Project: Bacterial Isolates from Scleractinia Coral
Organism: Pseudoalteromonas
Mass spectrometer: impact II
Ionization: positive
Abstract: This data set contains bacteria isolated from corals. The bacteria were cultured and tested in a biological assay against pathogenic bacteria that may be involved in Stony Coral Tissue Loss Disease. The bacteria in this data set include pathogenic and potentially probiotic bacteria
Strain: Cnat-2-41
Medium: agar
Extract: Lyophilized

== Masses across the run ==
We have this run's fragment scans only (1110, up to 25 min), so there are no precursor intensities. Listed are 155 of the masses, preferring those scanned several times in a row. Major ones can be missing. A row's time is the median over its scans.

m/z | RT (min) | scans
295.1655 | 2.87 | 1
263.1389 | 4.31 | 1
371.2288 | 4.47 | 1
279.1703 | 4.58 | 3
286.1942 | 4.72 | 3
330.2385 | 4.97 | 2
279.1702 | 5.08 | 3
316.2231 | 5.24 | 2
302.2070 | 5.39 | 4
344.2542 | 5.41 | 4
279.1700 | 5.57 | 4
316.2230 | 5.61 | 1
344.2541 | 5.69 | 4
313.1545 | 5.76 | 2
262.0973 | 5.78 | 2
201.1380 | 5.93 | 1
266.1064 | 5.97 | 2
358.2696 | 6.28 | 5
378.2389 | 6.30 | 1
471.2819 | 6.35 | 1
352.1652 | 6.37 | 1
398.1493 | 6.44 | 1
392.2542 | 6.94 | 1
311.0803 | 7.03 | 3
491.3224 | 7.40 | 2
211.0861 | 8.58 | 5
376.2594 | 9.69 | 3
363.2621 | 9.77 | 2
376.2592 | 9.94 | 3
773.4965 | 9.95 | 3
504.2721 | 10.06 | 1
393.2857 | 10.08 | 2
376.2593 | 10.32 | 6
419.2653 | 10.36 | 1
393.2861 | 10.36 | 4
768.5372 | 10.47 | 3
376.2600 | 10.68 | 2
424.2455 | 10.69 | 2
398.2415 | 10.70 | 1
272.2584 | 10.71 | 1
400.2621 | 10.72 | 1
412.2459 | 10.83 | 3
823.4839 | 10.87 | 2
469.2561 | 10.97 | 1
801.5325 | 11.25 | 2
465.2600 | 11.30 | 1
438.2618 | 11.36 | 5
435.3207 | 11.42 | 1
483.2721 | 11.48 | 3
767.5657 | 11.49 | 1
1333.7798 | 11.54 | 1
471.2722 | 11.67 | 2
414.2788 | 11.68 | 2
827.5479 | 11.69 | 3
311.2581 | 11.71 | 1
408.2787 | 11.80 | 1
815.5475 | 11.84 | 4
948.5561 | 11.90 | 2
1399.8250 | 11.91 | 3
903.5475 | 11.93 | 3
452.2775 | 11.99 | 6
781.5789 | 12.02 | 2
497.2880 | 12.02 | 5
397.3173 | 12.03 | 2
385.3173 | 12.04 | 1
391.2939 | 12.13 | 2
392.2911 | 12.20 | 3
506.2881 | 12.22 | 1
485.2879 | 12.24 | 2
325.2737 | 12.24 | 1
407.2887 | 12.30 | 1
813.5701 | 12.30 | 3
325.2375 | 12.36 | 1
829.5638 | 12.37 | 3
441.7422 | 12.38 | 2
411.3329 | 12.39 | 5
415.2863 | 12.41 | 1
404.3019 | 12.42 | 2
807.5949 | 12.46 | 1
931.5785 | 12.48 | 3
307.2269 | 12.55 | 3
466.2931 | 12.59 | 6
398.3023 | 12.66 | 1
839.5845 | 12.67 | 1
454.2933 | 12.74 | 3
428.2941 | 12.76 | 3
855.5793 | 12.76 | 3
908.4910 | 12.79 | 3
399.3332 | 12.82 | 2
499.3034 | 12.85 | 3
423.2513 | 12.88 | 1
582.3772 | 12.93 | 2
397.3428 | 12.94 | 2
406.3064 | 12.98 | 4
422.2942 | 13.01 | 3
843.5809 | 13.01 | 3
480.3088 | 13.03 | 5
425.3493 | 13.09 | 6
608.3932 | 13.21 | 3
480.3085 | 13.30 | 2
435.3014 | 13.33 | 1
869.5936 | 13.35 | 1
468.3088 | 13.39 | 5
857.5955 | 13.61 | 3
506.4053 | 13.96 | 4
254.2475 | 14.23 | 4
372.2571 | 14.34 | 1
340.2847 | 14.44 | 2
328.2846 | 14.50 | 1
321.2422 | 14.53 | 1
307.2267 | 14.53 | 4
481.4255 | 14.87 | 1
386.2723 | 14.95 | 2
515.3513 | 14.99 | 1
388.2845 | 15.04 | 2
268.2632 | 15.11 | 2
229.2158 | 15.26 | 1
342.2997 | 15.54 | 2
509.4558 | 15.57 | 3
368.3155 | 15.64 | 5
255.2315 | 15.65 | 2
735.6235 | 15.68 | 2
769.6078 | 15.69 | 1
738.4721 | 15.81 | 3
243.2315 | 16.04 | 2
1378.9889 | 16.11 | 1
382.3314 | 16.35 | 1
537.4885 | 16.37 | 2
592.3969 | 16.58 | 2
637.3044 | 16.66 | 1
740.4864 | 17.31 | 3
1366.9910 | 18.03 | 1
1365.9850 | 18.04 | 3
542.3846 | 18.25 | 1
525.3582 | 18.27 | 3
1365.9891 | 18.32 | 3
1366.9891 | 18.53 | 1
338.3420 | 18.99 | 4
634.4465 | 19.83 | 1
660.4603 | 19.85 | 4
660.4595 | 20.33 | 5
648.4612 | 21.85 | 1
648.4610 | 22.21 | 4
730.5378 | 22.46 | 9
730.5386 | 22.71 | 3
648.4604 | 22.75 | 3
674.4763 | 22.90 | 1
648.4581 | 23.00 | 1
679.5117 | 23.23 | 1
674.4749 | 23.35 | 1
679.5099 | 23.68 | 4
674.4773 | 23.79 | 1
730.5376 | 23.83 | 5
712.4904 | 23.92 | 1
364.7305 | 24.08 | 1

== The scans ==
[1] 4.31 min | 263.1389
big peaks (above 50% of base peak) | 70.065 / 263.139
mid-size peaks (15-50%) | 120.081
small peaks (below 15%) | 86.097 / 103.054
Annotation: [M+H]+ of C14H18N2O3; a weak lead is Prolylyphenylalanine, O=C(O)C(Cc1ccccc1)NC(=O)C1CCCN1 or something close to it.
Peak assignments: 70.065 C4H8N+ loss of C10H11NO3 | 103.054 C8H7+ loss of C6H12N2O3 | 120.081 C8H10N+ loss of C6H9NO3 | 263.139 precursor

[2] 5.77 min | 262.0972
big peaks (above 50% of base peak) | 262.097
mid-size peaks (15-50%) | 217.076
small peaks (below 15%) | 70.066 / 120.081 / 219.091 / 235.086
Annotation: Tentatively 10H-indolo[3,2-b]quinoline-11-carboxamide, NC(=O)c1c2ccccc2nc2c1[nH]c1ccccc12 (C16H11N3O, [M+H]+).
Structure candidates for C16H11N3O [M+H]+, most likely first: 10H-indolo[3,2-b]quinoline-11-carboxamide, NC(=O)c1c2ccccc2nc2c1[nH]c1ccccc12: 64% | something else: 36%
Peak assignments: 217.076 C15H9N2+ loss of CH3NO | 219.091 C15H11N2+ loss of HNCO | 235.086 C15H11N2O+ loss of HCN | 262.097 precursor

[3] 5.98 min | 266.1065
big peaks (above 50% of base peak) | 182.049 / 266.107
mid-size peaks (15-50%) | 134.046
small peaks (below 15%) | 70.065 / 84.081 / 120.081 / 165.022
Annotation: Likely CSc1nc(NCC=C(C)CO)c2[nH]cnc2n1 (C11H15N5OS, [M+H]+).
Structure candidates for C11H15N5OS [M+H]+, most likely first: CSc1nc(NCC=C(C)CO)c2[nH]cnc2n1: 71% | something else: 29%
Peak assignments: 70.065 C4H8N+ loss of C7H8N4OS | 84.081 C5H10N+ loss of C6H6N4OS | 120.081 C8H10N+ loss of C3H6N4OS | 134.046 C5H4N5+ loss of C6H12OS | 182.049 C6H8N5S+ loss of C5H8O | 266.107 precursor

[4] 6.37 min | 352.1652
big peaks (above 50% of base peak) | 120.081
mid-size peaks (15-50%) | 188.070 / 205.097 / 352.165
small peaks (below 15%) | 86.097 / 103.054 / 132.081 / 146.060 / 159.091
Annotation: Neutral formula C20H21N3O3 ([M+H]+); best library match H-phe-trp-oh, SMILES NC(Cc1ccccc1)C(=O)NC(Cc1c[nH]c2ccccc12)C(=O)O.
Peak assignments: 103.054 C8H7+ | 120.081 C8H10N+ phenylalanine immonium | 146.060 C9H8NO+ | 159.091 C10H11N2+ tryptophan immonium | 188.070 C11H10NO2+ loss of C9H12N2O | 205.097 C11H13N2O2+ loss of C9H9NO | 352.165 precursor

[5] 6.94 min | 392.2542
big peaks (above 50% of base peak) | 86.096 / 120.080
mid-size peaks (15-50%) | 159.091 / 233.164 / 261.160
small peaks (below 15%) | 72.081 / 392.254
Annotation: [M+H]+ of C21H33N3O4; a weak lead is Phe-Leu-Ile, CCC(C)C(NC(=O)C(CC(C)C)NC(=O)C(N)Cc1ccccc1)C(=O)O or something close to it. Likely class: Polypeptides.
Peak assignments: 72.081 C4H10N+ | 86.096 C5H12N+ | 120.080 C8H10N+ | 159.091 C10H11N2+ | 233.164 C14H21N2O+ loss of C7H13NO3 | 261.160 C15H21N2O2+ loss of C6H13NO2 | 392.254 precursor

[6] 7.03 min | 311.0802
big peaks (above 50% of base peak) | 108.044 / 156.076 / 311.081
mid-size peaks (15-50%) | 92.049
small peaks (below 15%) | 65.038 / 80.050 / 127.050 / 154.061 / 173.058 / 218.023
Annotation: Level 2: Sulfadimethoxine | C12H14N4O4S | [M+H]+ | COc1cc(NS(=O)(=O)c2ccc(N)cc2)nc(OC)n1.
Peak assignments: 65.038 C5H5+ | 80.050 C5H6N+ | 92.049 C6H6N+ | 108.044 C6H6NO+ | 127.050 C5H7N2O2+ loss of C7H8N2O2S | 154.061 C6H8N3O2+ loss of C6H7NO2S | 156.076 C6H10N3O2+ loss of C6H5NO2S | 173.058 C9H7N3O+• | 218.023 C6H8N3O4S+ loss of C6H7N | 311.081 precursor

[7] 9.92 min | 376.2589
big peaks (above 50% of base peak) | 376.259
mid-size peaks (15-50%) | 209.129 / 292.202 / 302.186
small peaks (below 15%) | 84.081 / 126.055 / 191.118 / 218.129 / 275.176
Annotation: Tentatively CC(C)(C)C(=O)Nc1cc(NC(=O)C(C)(C)C)cc(NC(=O)C(C)(C)C)c1 (C21H33N3O3, [M+H]+).
Structure candidates for C21H33N3O3 [M+H]+, most likely first: CC(C)(C)C(=O)Nc1cc(NC(=O)C(C)(C)C)cc(NC(=O)C(C)(C)C)c1: 68% | something else: 32%
Peak assignments: 84.081 C5H10N+ | 126.055 C6H8NO2+ | 191.118 C11H15N2O+ loss of C10H19NO2 | 209.129 C11H17N2O2+ loss of C10H17NO | 218.129 C12H16N3O+ loss of C9H18O2 | 275.176 C16H23N2O2+ loss of C5H11NO | 292.202 C16H26N3O2+ loss of C5H8O | 302.186 C17H24N3O2+ loss of C4H10O | 376.259 precursor

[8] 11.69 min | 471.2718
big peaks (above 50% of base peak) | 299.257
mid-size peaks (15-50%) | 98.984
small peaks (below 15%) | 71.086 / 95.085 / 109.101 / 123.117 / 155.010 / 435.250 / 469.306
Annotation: [M+H]+ of LPG 15:0, C21H43O9P.
Peak assignments: 71.086 C5H11+ | 95.085 C7H11+ | 98.984 H4O4P+ | 109.101 C8H13+ | 155.010 C3H8O5P+ | 299.257 C18H35O3+ loss of C3H9O6P

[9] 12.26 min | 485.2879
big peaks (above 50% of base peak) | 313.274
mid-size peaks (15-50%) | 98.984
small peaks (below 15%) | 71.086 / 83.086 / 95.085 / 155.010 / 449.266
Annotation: Tentatively the lipid LPG 16:0 (C22H45O9P, [M+H]+).
Peak assignments: 71.086 C5H11+ | 95.085 C7H11+ | 98.984 H4O4P+ | 155.010 C3H8O5P+ | 313.274 C19H37O3+ loss of C3H9O6P | 449.266 C22H42O7P+ loss of 2 H2O

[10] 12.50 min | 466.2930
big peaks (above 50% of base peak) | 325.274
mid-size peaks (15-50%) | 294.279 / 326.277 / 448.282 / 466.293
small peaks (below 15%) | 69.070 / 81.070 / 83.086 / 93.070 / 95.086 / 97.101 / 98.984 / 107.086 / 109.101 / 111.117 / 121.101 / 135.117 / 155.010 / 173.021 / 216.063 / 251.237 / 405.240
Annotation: Lipid: LPE 17:1 (C22H44NO7P, [M+H]+).
Peak assignments: 81.070 C6H9+ | 83.086 C6H11+ | 95.086 C7H11+ | 97.101 C7H13+ | 98.984 H4O4P+ | 121.101 C9H13+ | 216.063 C5H15NO6P+ | 294.279 C19H36NO+ loss of C3H9O6P | 325.274 C20H37O3+ loss of C2H8NO4P | 405.240 C20H38O6P+ loss of C2H7NO | 448.282 C22H43NO6P+ loss of H2O | 466.293 precursor

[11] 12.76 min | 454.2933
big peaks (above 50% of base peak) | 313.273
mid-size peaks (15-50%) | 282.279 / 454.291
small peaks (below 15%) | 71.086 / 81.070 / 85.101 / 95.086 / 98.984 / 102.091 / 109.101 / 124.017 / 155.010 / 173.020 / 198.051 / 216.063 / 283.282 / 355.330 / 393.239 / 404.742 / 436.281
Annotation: Level 3: LPE 16:0 | C21H44NO7P | [M+H]+.
Peak assignments: 71.086 C5H11+ | 85.101 C6H13+ | 95.086 C7H11+ | 98.984 H4O4P+ | 109.101 C8H13+ | 155.010 C3H8O5P+ | 216.063 C5H15NO6P+ | 282.279 C18H36NO+ loss of C3H9O6P | 313.273 C19H37O3+ loss of C2H8NO4P | 393.239 C19H38O6P+ loss of C2H7NO | 436.281 C21H43NO6P+ loss of H2O | 454.291 precursor

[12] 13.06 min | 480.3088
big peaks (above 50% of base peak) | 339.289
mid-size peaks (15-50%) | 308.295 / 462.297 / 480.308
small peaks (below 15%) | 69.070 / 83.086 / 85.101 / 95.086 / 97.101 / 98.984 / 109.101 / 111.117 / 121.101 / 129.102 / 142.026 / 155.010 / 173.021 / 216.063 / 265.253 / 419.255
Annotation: Level 3: LPE 18:1 | C23H46NO7P | [M+H]+.
Peak assignments: 69.070 C5H9+ | 83.086 C6H11+ | 95.086 C7H11+ | 97.101 C7H13+ | 98.984 H4O4P+ | 109.101 C8H13+ | 155.010 C3H8O5P+ | 216.063 C5H15NO6P+ | 308.295 C20H38NO+ loss of C3H9O6P | 339.289 C21H39O3+ loss of C2H8NO4P | 419.255 C21H40O6P+ loss of C2H7NO | 462.297 C23H45NO6P+ loss of H2O | 480.308 precursor

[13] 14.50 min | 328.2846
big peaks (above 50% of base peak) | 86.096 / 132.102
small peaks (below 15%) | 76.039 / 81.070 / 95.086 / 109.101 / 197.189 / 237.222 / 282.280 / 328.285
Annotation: C19H37NO3, [M+H]+, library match (level 2). SMILES CCCCCCCCCCCCC(=O)NC(CC(C)C)C(=O)O Chain isomers are possible.
Peak assignments: 81.070 C6H9+ | 86.096 C5H12N+ | 95.086 C7H11+ | 109.101 C8H13+ | 132.102 C6H14NO2+ loss of C13H24O | 197.189 C13H25O+ loss of C6H13NO2 | 328.285 precursor

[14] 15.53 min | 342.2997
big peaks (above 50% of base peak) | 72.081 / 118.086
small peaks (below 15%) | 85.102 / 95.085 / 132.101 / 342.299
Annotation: [M+H]+ of C20H39NO3; a weak lead is 2-(pentadecanoylamino)pentanoic acid, CCCCCCCCCCCCCCC(=O)NC(CCC)C(=O)O or something close to it. Likely class: Carboxylic acids and derivatives.
Structure candidates for C20H39NO3 [M+H]+, most likely first: 2-(pentadecanoylamino)pentanoic acid, CCCCCCCCCCCCCCC(=O)NC(CCC)C(=O)O: 35% | something else: 65%
Peak assignments: 72.081 C4H10N+ | 95.085 C7H11+ | 118.086 C5H12NO2+ | 132.101 C6H14NO2+ | 342.299 precursor

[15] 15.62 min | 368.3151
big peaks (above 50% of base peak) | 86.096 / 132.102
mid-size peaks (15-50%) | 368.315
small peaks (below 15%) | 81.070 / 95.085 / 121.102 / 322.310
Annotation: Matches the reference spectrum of FA 16:1 amide of leucine: C22H41NO3, ion [M+H]+.
Peak assignments: 81.070 C6H9+ | 86.096 C5H12N+ | 95.085 C7H11+ | 121.102 C9H13+ | 132.102 C6H14NO2+ | 322.310 C21H40NO+ loss of CH2O2 | 368.315 precursor

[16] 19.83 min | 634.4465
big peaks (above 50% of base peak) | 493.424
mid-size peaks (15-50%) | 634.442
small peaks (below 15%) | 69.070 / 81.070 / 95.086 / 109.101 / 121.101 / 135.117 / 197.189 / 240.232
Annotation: Level 3: PE 28:1 | C33H64NO8P | [M+H]+.
Peak assignments: 81.070 C6H9+ | 95.086 C7H11+ | 109.101 C8H13+ | 121.101 C9H13+ | 135.117 C10H15+ | 197.189 C13H25O+ | 240.232 C15H30NO+ | 493.424 C31H57O4+ loss of C2H8NO4P | 634.442 precursor

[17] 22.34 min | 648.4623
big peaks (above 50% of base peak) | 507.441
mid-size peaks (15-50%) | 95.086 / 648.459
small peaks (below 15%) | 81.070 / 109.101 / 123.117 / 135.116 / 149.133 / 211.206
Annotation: Fragments are those of a phosphatidylethanolamine. Mass fits PE 29:1, C34H66NO8P, as [M+H]+.
Peak assignments: 81.070 C6H9+ | 95.086 C7H11+ | 109.101 C8H13+ | 123.117 C9H15+ | 135.116 C10H15+ | 149.133 C11H17+ | 211.206 C14H27O+ | 507.441 C32H59O4+ loss of C2H8NO4P | 648.459 precursor

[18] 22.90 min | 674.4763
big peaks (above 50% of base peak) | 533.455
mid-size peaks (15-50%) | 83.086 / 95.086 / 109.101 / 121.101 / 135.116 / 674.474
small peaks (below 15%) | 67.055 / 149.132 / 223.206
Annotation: Level 3: PE 31:2 | C36H68NO8P | [M+H]+.
Peak assignments: 83.086 C6H11+ | 95.086 C7H11+ | 109.101 C8H13+ | 121.101 C9H13+ | 135.116 C10H15+ | 149.132 C11H17+ | 223.206 C15H27O+ | 533.455 C34H61O4+ loss of C2H8NO4P | 674.474 precursor

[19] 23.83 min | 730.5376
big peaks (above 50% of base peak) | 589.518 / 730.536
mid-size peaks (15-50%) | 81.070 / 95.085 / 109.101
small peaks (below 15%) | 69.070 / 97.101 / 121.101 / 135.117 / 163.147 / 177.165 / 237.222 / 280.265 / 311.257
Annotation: Fragments are those of a phosphatidylethanolamine. Mass fits PE 35:2, C40H76NO8P, as [M+H]+.
Peak assignments: 69.070 C5H9+ | 81.070 C6H9+ | 95.085 C7H11+ | 97.101 C7H13+ | 109.101 C8H13+ | 121.101 C9H13+ | 135.117 C10H15+ | 237.222 C16H29O+ | 589.518 C38H69O4+ loss of C2H8NO4P | 730.536 precursor

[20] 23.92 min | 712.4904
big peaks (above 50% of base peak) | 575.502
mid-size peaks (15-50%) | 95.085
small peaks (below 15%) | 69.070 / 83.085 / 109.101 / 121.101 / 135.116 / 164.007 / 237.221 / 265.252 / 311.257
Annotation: Likely the lipid PE 32:1 (C37H72NO8P, [M+Na]+). This ion alone may not settle the call.
Peak assignments: 69.070 C5H9+ | 83.085 C6H11+ | 95.085 C7H11+ | 109.101 C8H13+ | 121.101 C9H13+ | 135.116 C10H15+ | 164.007 C2H8NNaO4P+ | 237.221 C16H29O+ | 265.252 C18H33O+ | 311.257 C19H35O3+ | 575.502 C35H68NaO4+ loss of C2H4NO4P

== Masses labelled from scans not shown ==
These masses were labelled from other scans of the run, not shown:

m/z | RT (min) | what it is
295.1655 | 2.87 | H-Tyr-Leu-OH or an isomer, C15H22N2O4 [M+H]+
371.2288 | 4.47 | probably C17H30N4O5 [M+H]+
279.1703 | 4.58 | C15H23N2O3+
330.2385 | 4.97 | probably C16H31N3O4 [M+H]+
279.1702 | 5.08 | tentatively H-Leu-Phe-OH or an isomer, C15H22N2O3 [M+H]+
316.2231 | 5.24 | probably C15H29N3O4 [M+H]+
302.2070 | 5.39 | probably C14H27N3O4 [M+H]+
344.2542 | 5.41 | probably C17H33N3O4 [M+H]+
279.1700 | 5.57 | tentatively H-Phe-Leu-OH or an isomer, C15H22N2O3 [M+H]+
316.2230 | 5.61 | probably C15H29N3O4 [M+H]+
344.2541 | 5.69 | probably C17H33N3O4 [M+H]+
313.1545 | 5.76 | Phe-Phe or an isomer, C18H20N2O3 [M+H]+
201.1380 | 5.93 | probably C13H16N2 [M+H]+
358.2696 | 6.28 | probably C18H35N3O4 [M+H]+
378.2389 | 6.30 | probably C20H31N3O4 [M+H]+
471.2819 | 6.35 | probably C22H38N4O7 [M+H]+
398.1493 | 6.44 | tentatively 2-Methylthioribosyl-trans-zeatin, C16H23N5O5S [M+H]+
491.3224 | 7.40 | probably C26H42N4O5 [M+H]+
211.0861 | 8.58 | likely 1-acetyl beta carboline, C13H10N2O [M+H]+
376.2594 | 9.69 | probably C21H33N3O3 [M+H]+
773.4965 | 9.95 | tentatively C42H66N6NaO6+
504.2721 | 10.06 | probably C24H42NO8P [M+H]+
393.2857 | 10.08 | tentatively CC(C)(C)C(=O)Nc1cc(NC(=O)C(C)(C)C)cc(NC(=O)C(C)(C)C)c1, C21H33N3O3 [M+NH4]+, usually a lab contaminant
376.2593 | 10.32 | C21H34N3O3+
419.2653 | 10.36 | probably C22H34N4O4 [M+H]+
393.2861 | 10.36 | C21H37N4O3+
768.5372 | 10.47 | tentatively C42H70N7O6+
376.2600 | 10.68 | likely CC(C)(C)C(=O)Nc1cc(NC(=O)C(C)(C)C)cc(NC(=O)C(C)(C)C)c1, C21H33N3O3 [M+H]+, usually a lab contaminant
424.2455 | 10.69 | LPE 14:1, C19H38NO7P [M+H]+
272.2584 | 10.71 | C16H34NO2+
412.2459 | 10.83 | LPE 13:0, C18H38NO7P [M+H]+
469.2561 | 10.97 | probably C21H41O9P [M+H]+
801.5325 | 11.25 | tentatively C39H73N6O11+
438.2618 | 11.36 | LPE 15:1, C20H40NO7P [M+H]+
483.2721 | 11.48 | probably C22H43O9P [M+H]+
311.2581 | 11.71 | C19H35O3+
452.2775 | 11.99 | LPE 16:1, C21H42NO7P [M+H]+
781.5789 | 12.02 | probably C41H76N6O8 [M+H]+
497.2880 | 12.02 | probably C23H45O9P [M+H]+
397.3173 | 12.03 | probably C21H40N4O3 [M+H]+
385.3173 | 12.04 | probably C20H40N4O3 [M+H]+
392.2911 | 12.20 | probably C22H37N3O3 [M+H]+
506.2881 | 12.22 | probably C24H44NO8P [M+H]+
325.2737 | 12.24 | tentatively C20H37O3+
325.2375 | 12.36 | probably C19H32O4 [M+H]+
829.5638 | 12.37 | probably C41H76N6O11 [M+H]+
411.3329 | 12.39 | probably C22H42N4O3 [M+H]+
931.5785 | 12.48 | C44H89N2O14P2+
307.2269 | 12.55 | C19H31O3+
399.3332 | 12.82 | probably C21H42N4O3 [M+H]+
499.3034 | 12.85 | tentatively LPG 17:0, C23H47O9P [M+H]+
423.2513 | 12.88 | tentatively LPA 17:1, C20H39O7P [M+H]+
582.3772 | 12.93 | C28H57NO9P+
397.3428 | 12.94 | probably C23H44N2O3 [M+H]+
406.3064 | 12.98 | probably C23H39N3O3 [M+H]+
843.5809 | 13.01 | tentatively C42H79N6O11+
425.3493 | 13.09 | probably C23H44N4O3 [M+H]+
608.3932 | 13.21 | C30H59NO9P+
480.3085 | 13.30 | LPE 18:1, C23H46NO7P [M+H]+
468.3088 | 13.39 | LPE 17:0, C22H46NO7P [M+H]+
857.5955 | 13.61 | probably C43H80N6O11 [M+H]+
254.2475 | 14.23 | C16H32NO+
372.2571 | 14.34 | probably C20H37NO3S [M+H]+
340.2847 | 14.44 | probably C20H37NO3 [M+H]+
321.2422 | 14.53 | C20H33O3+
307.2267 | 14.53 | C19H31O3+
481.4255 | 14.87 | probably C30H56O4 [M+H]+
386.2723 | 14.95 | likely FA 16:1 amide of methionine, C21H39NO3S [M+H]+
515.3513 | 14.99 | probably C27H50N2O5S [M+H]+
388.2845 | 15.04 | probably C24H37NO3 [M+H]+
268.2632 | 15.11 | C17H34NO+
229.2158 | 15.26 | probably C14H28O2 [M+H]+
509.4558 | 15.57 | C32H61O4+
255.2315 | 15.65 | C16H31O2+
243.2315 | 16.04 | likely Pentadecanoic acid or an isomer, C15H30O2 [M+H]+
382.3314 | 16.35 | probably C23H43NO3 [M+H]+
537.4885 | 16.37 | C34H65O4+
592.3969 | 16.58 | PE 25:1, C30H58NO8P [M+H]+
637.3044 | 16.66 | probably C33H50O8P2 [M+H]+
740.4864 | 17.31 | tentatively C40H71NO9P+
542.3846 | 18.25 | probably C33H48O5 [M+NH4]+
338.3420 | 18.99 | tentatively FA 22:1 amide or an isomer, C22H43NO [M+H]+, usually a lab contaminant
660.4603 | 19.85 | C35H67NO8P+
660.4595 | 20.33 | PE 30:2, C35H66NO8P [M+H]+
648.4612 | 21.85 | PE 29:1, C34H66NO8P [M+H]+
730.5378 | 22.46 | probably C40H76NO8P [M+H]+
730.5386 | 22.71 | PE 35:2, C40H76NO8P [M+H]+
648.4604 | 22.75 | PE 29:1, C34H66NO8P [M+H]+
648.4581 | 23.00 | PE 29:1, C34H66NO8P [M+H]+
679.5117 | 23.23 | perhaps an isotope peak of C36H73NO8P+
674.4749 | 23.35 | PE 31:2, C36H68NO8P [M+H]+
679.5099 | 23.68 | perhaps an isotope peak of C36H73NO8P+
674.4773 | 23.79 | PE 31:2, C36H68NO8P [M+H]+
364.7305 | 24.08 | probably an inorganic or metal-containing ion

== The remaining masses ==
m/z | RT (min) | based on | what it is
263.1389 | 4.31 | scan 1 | tentatively Prolylyphenylalanine or an isomer, C14H18N2O3 [M+H]+
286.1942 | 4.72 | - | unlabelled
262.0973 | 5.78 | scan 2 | tentatively 10H-indolo[3,2-b]quinoline-11-carboxamide, C16H11N3O [M+H]+
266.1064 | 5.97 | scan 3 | likely CSc1nc(NCC=C(C)CO)c2[nH]cnc2n1, C11H15N5OS [M+H]+
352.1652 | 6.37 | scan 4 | putatively H-phe-trp-oh, C20H21N3O3 [M+H]+
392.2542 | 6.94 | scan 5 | tentatively Phe-Leu-Ile or an isomer, C21H33N3O4 [M+H]+
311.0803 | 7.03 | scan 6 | putatively Sulfadimethoxine, C12H14N4O4S [M+H]+, often an added standard
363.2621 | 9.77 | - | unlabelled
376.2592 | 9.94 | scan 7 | tentatively CC(C)(C)C(=O)Nc1cc(NC(=O)C(C)(C)C)cc(NC(=O)C(C)(C)C)c1, C21H33N3O3 [M+H]+, usually a lab contaminant
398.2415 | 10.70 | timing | probably [M+Na]+ of the molecule that gives 376.2600 (C21H33N3O3), usually a lab contaminant
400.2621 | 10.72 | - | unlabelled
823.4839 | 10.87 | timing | probably [2M+H]+ of the molecule that gives 412.2459 (LPE 13:0)
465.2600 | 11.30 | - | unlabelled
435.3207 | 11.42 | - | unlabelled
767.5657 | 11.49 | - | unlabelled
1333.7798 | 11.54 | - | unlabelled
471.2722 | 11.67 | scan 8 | LPG 15:0, C21H43O9P [M+H]+
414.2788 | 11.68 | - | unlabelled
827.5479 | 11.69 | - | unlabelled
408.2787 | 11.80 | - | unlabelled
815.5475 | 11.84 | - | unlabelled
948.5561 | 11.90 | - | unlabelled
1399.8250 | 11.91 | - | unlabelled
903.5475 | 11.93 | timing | probably [2M+H]+ of the molecule that gives 452.2775 (LPE 16:1)
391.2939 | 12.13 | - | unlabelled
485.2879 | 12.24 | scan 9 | tentatively LPG 16:0, C22H45O9P [M+H]+
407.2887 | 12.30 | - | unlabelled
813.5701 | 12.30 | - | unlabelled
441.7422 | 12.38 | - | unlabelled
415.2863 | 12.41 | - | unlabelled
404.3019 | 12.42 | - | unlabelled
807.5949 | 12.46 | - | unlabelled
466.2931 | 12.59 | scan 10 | LPE 17:1, C22H44NO7P [M+H]+
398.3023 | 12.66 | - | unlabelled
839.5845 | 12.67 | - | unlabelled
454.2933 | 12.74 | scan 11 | LPE 16:0, C21H44NO7P [M+H]+
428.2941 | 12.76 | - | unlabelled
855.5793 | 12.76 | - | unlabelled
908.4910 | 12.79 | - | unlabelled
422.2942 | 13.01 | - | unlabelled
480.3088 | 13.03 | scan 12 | LPE 18:1, C23H46NO7P [M+H]+
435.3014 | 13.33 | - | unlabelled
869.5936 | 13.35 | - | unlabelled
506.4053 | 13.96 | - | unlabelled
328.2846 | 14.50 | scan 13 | putatively CCCCCCCCCCCCC(=O)NC(CC(C)C)C(=O)O or an isomer, C19H37NO3 [M+H]+
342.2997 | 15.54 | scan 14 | tentatively 2-(pentadecanoylamino)pentanoic acid or an isomer, C20H39NO3 [M+H]+
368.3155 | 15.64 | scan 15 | putatively FA 16:1 amide of leucine, C22H41NO3 [M+H]+
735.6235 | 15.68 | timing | probably [2M+H]+ of the molecule that gives 368.3155 (putatively FA 16:1 amide of leucine)
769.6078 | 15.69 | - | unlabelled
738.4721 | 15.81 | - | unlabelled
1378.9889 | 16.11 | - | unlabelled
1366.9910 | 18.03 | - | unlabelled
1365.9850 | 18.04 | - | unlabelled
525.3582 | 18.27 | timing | probably [M+H]+ of the molecule that gives 542.3846 (C33H48O5)
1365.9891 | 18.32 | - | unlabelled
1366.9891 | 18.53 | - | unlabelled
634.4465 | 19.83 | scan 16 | PE 28:1, C33H64NO8P [M+H]+
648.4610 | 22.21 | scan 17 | PE 29:1, C34H66NO8P [M+H]+
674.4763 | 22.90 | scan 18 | PE 31:2, C36H68NO8P [M+H]+
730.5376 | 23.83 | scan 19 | PE 35:2, C40H76NO8P [M+H]+
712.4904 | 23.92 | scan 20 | likely PE 32:1, C37H72NO8P [M+Na]+

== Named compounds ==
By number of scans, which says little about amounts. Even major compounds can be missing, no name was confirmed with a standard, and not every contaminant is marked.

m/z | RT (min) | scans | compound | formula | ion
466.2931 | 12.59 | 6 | LPE 17:1 | C22H44NO7P | [M+H]+
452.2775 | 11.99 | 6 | LPE 16:1 | C21H42NO7P | [M+H]+
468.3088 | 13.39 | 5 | LPE 17:0 | C22H46NO7P | [M+H]+
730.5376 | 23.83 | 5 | PE 35:2 | C40H76NO8P | [M+H]+
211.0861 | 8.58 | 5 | likely 1-acetyl beta carboline | C13H10N2O | [M+H]+
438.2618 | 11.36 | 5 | LPE 15:1 | C20H40NO7P | [M+H]+
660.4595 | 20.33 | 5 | PE 30:2 | C35H66NO8P | [M+H]+
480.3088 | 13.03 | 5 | LPE 18:1 | C23H46NO7P | [M+H]+
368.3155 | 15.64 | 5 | putatively FA 16:1 amide of leucine | C22H41NO3 | [M+H]+
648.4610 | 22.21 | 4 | PE 29:1 | C34H66NO8P | [M+H]+
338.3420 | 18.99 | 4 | tentatively FA 22:1 amide or an isomer, usually a lab contaminant | C22H43NO | [M+H]+
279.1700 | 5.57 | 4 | tentatively H-Phe-Leu-OH or an isomer | C15H22N2O3 | [M+H]+
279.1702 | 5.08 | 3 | tentatively H-Leu-Phe-OH or an isomer | C15H22N2O3 | [M+H]+
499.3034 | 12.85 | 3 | tentatively LPG 17:0 | C23H47O9P | [M+H]+
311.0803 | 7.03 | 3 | putatively Sulfadimethoxine, often an added standard | C12H14N4O4S | [M+H]+
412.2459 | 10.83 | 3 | LPE 13:0 | C18H38NO7P | [M+H]+
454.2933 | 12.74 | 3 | LPE 16:0 | C21H44NO7P | [M+H]+
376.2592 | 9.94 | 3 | tentatively CC(C)(C)C(=O)Nc1cc(NC(=O)C(C)(C)C)cc(NC(=O)C(C)(C)C)c1, usually a lab contaminant | C21H33N3O3 | [M+H]+
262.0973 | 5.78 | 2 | tentatively 10H-indolo[3,2-b]quinoline-11-carboxamide | C16H11N3O | [M+H]+
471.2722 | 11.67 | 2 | LPG 15:0 | C21H43O9P | [M+H]+
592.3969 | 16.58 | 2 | PE 25:1 | C30H58NO8P | [M+H]+
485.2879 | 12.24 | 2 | tentatively LPG 16:0 | C22H45O9P | [M+H]+
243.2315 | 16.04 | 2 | likely Pentadecanoic acid or an isomer | C15H30O2 | [M+H]+
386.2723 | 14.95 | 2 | likely FA 16:1 amide of methionine | C21H39NO3S | [M+H]+
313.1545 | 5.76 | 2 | Phe-Phe or an isomer | C18H20N2O3 | [M+H]+
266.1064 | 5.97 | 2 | likely CSc1nc(NCC=C(C)CO)c2[nH]cnc2n1 | C11H15N5OS | [M+H]+
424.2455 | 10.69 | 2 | LPE 14:1 | C19H38NO7P | [M+H]+
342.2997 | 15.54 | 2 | tentatively 2-(pentadecanoylamino)pentanoic acid or an isomer | C20H39NO3 | [M+H]+
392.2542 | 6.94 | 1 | tentatively Phe-Leu-Ile or an isomer | C21H33N3O4 | [M+H]+
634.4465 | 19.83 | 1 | PE 28:1 | C33H64NO8P | [M+H]+
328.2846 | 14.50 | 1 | putatively CCCCCCCCCCCCC(=O)NC(CC(C)C)C(=O)O or an isomer | C19H37NO3 | [M+H]+
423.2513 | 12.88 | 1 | tentatively LPA 17:1 | C20H39O7P | [M+H]+
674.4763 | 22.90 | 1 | PE 31:2 | C36H68NO8P | [M+H]+
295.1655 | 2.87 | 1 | H-Tyr-Leu-OH or an isomer | C15H22N2O4 | [M+H]+
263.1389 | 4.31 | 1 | tentatively Prolylyphenylalanine or an isomer | C14H18N2O3 | [M+H]+
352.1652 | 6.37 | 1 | putatively H-phe-trp-oh | C20H21N3O3 | [M+H]+
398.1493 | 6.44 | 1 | tentatively 2-Methylthioribosyl-trans-zeatin | C16H23N5O5S | [M+H]+
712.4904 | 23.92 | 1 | likely PE 32:1 | C37H72NO8P | [M+Na]+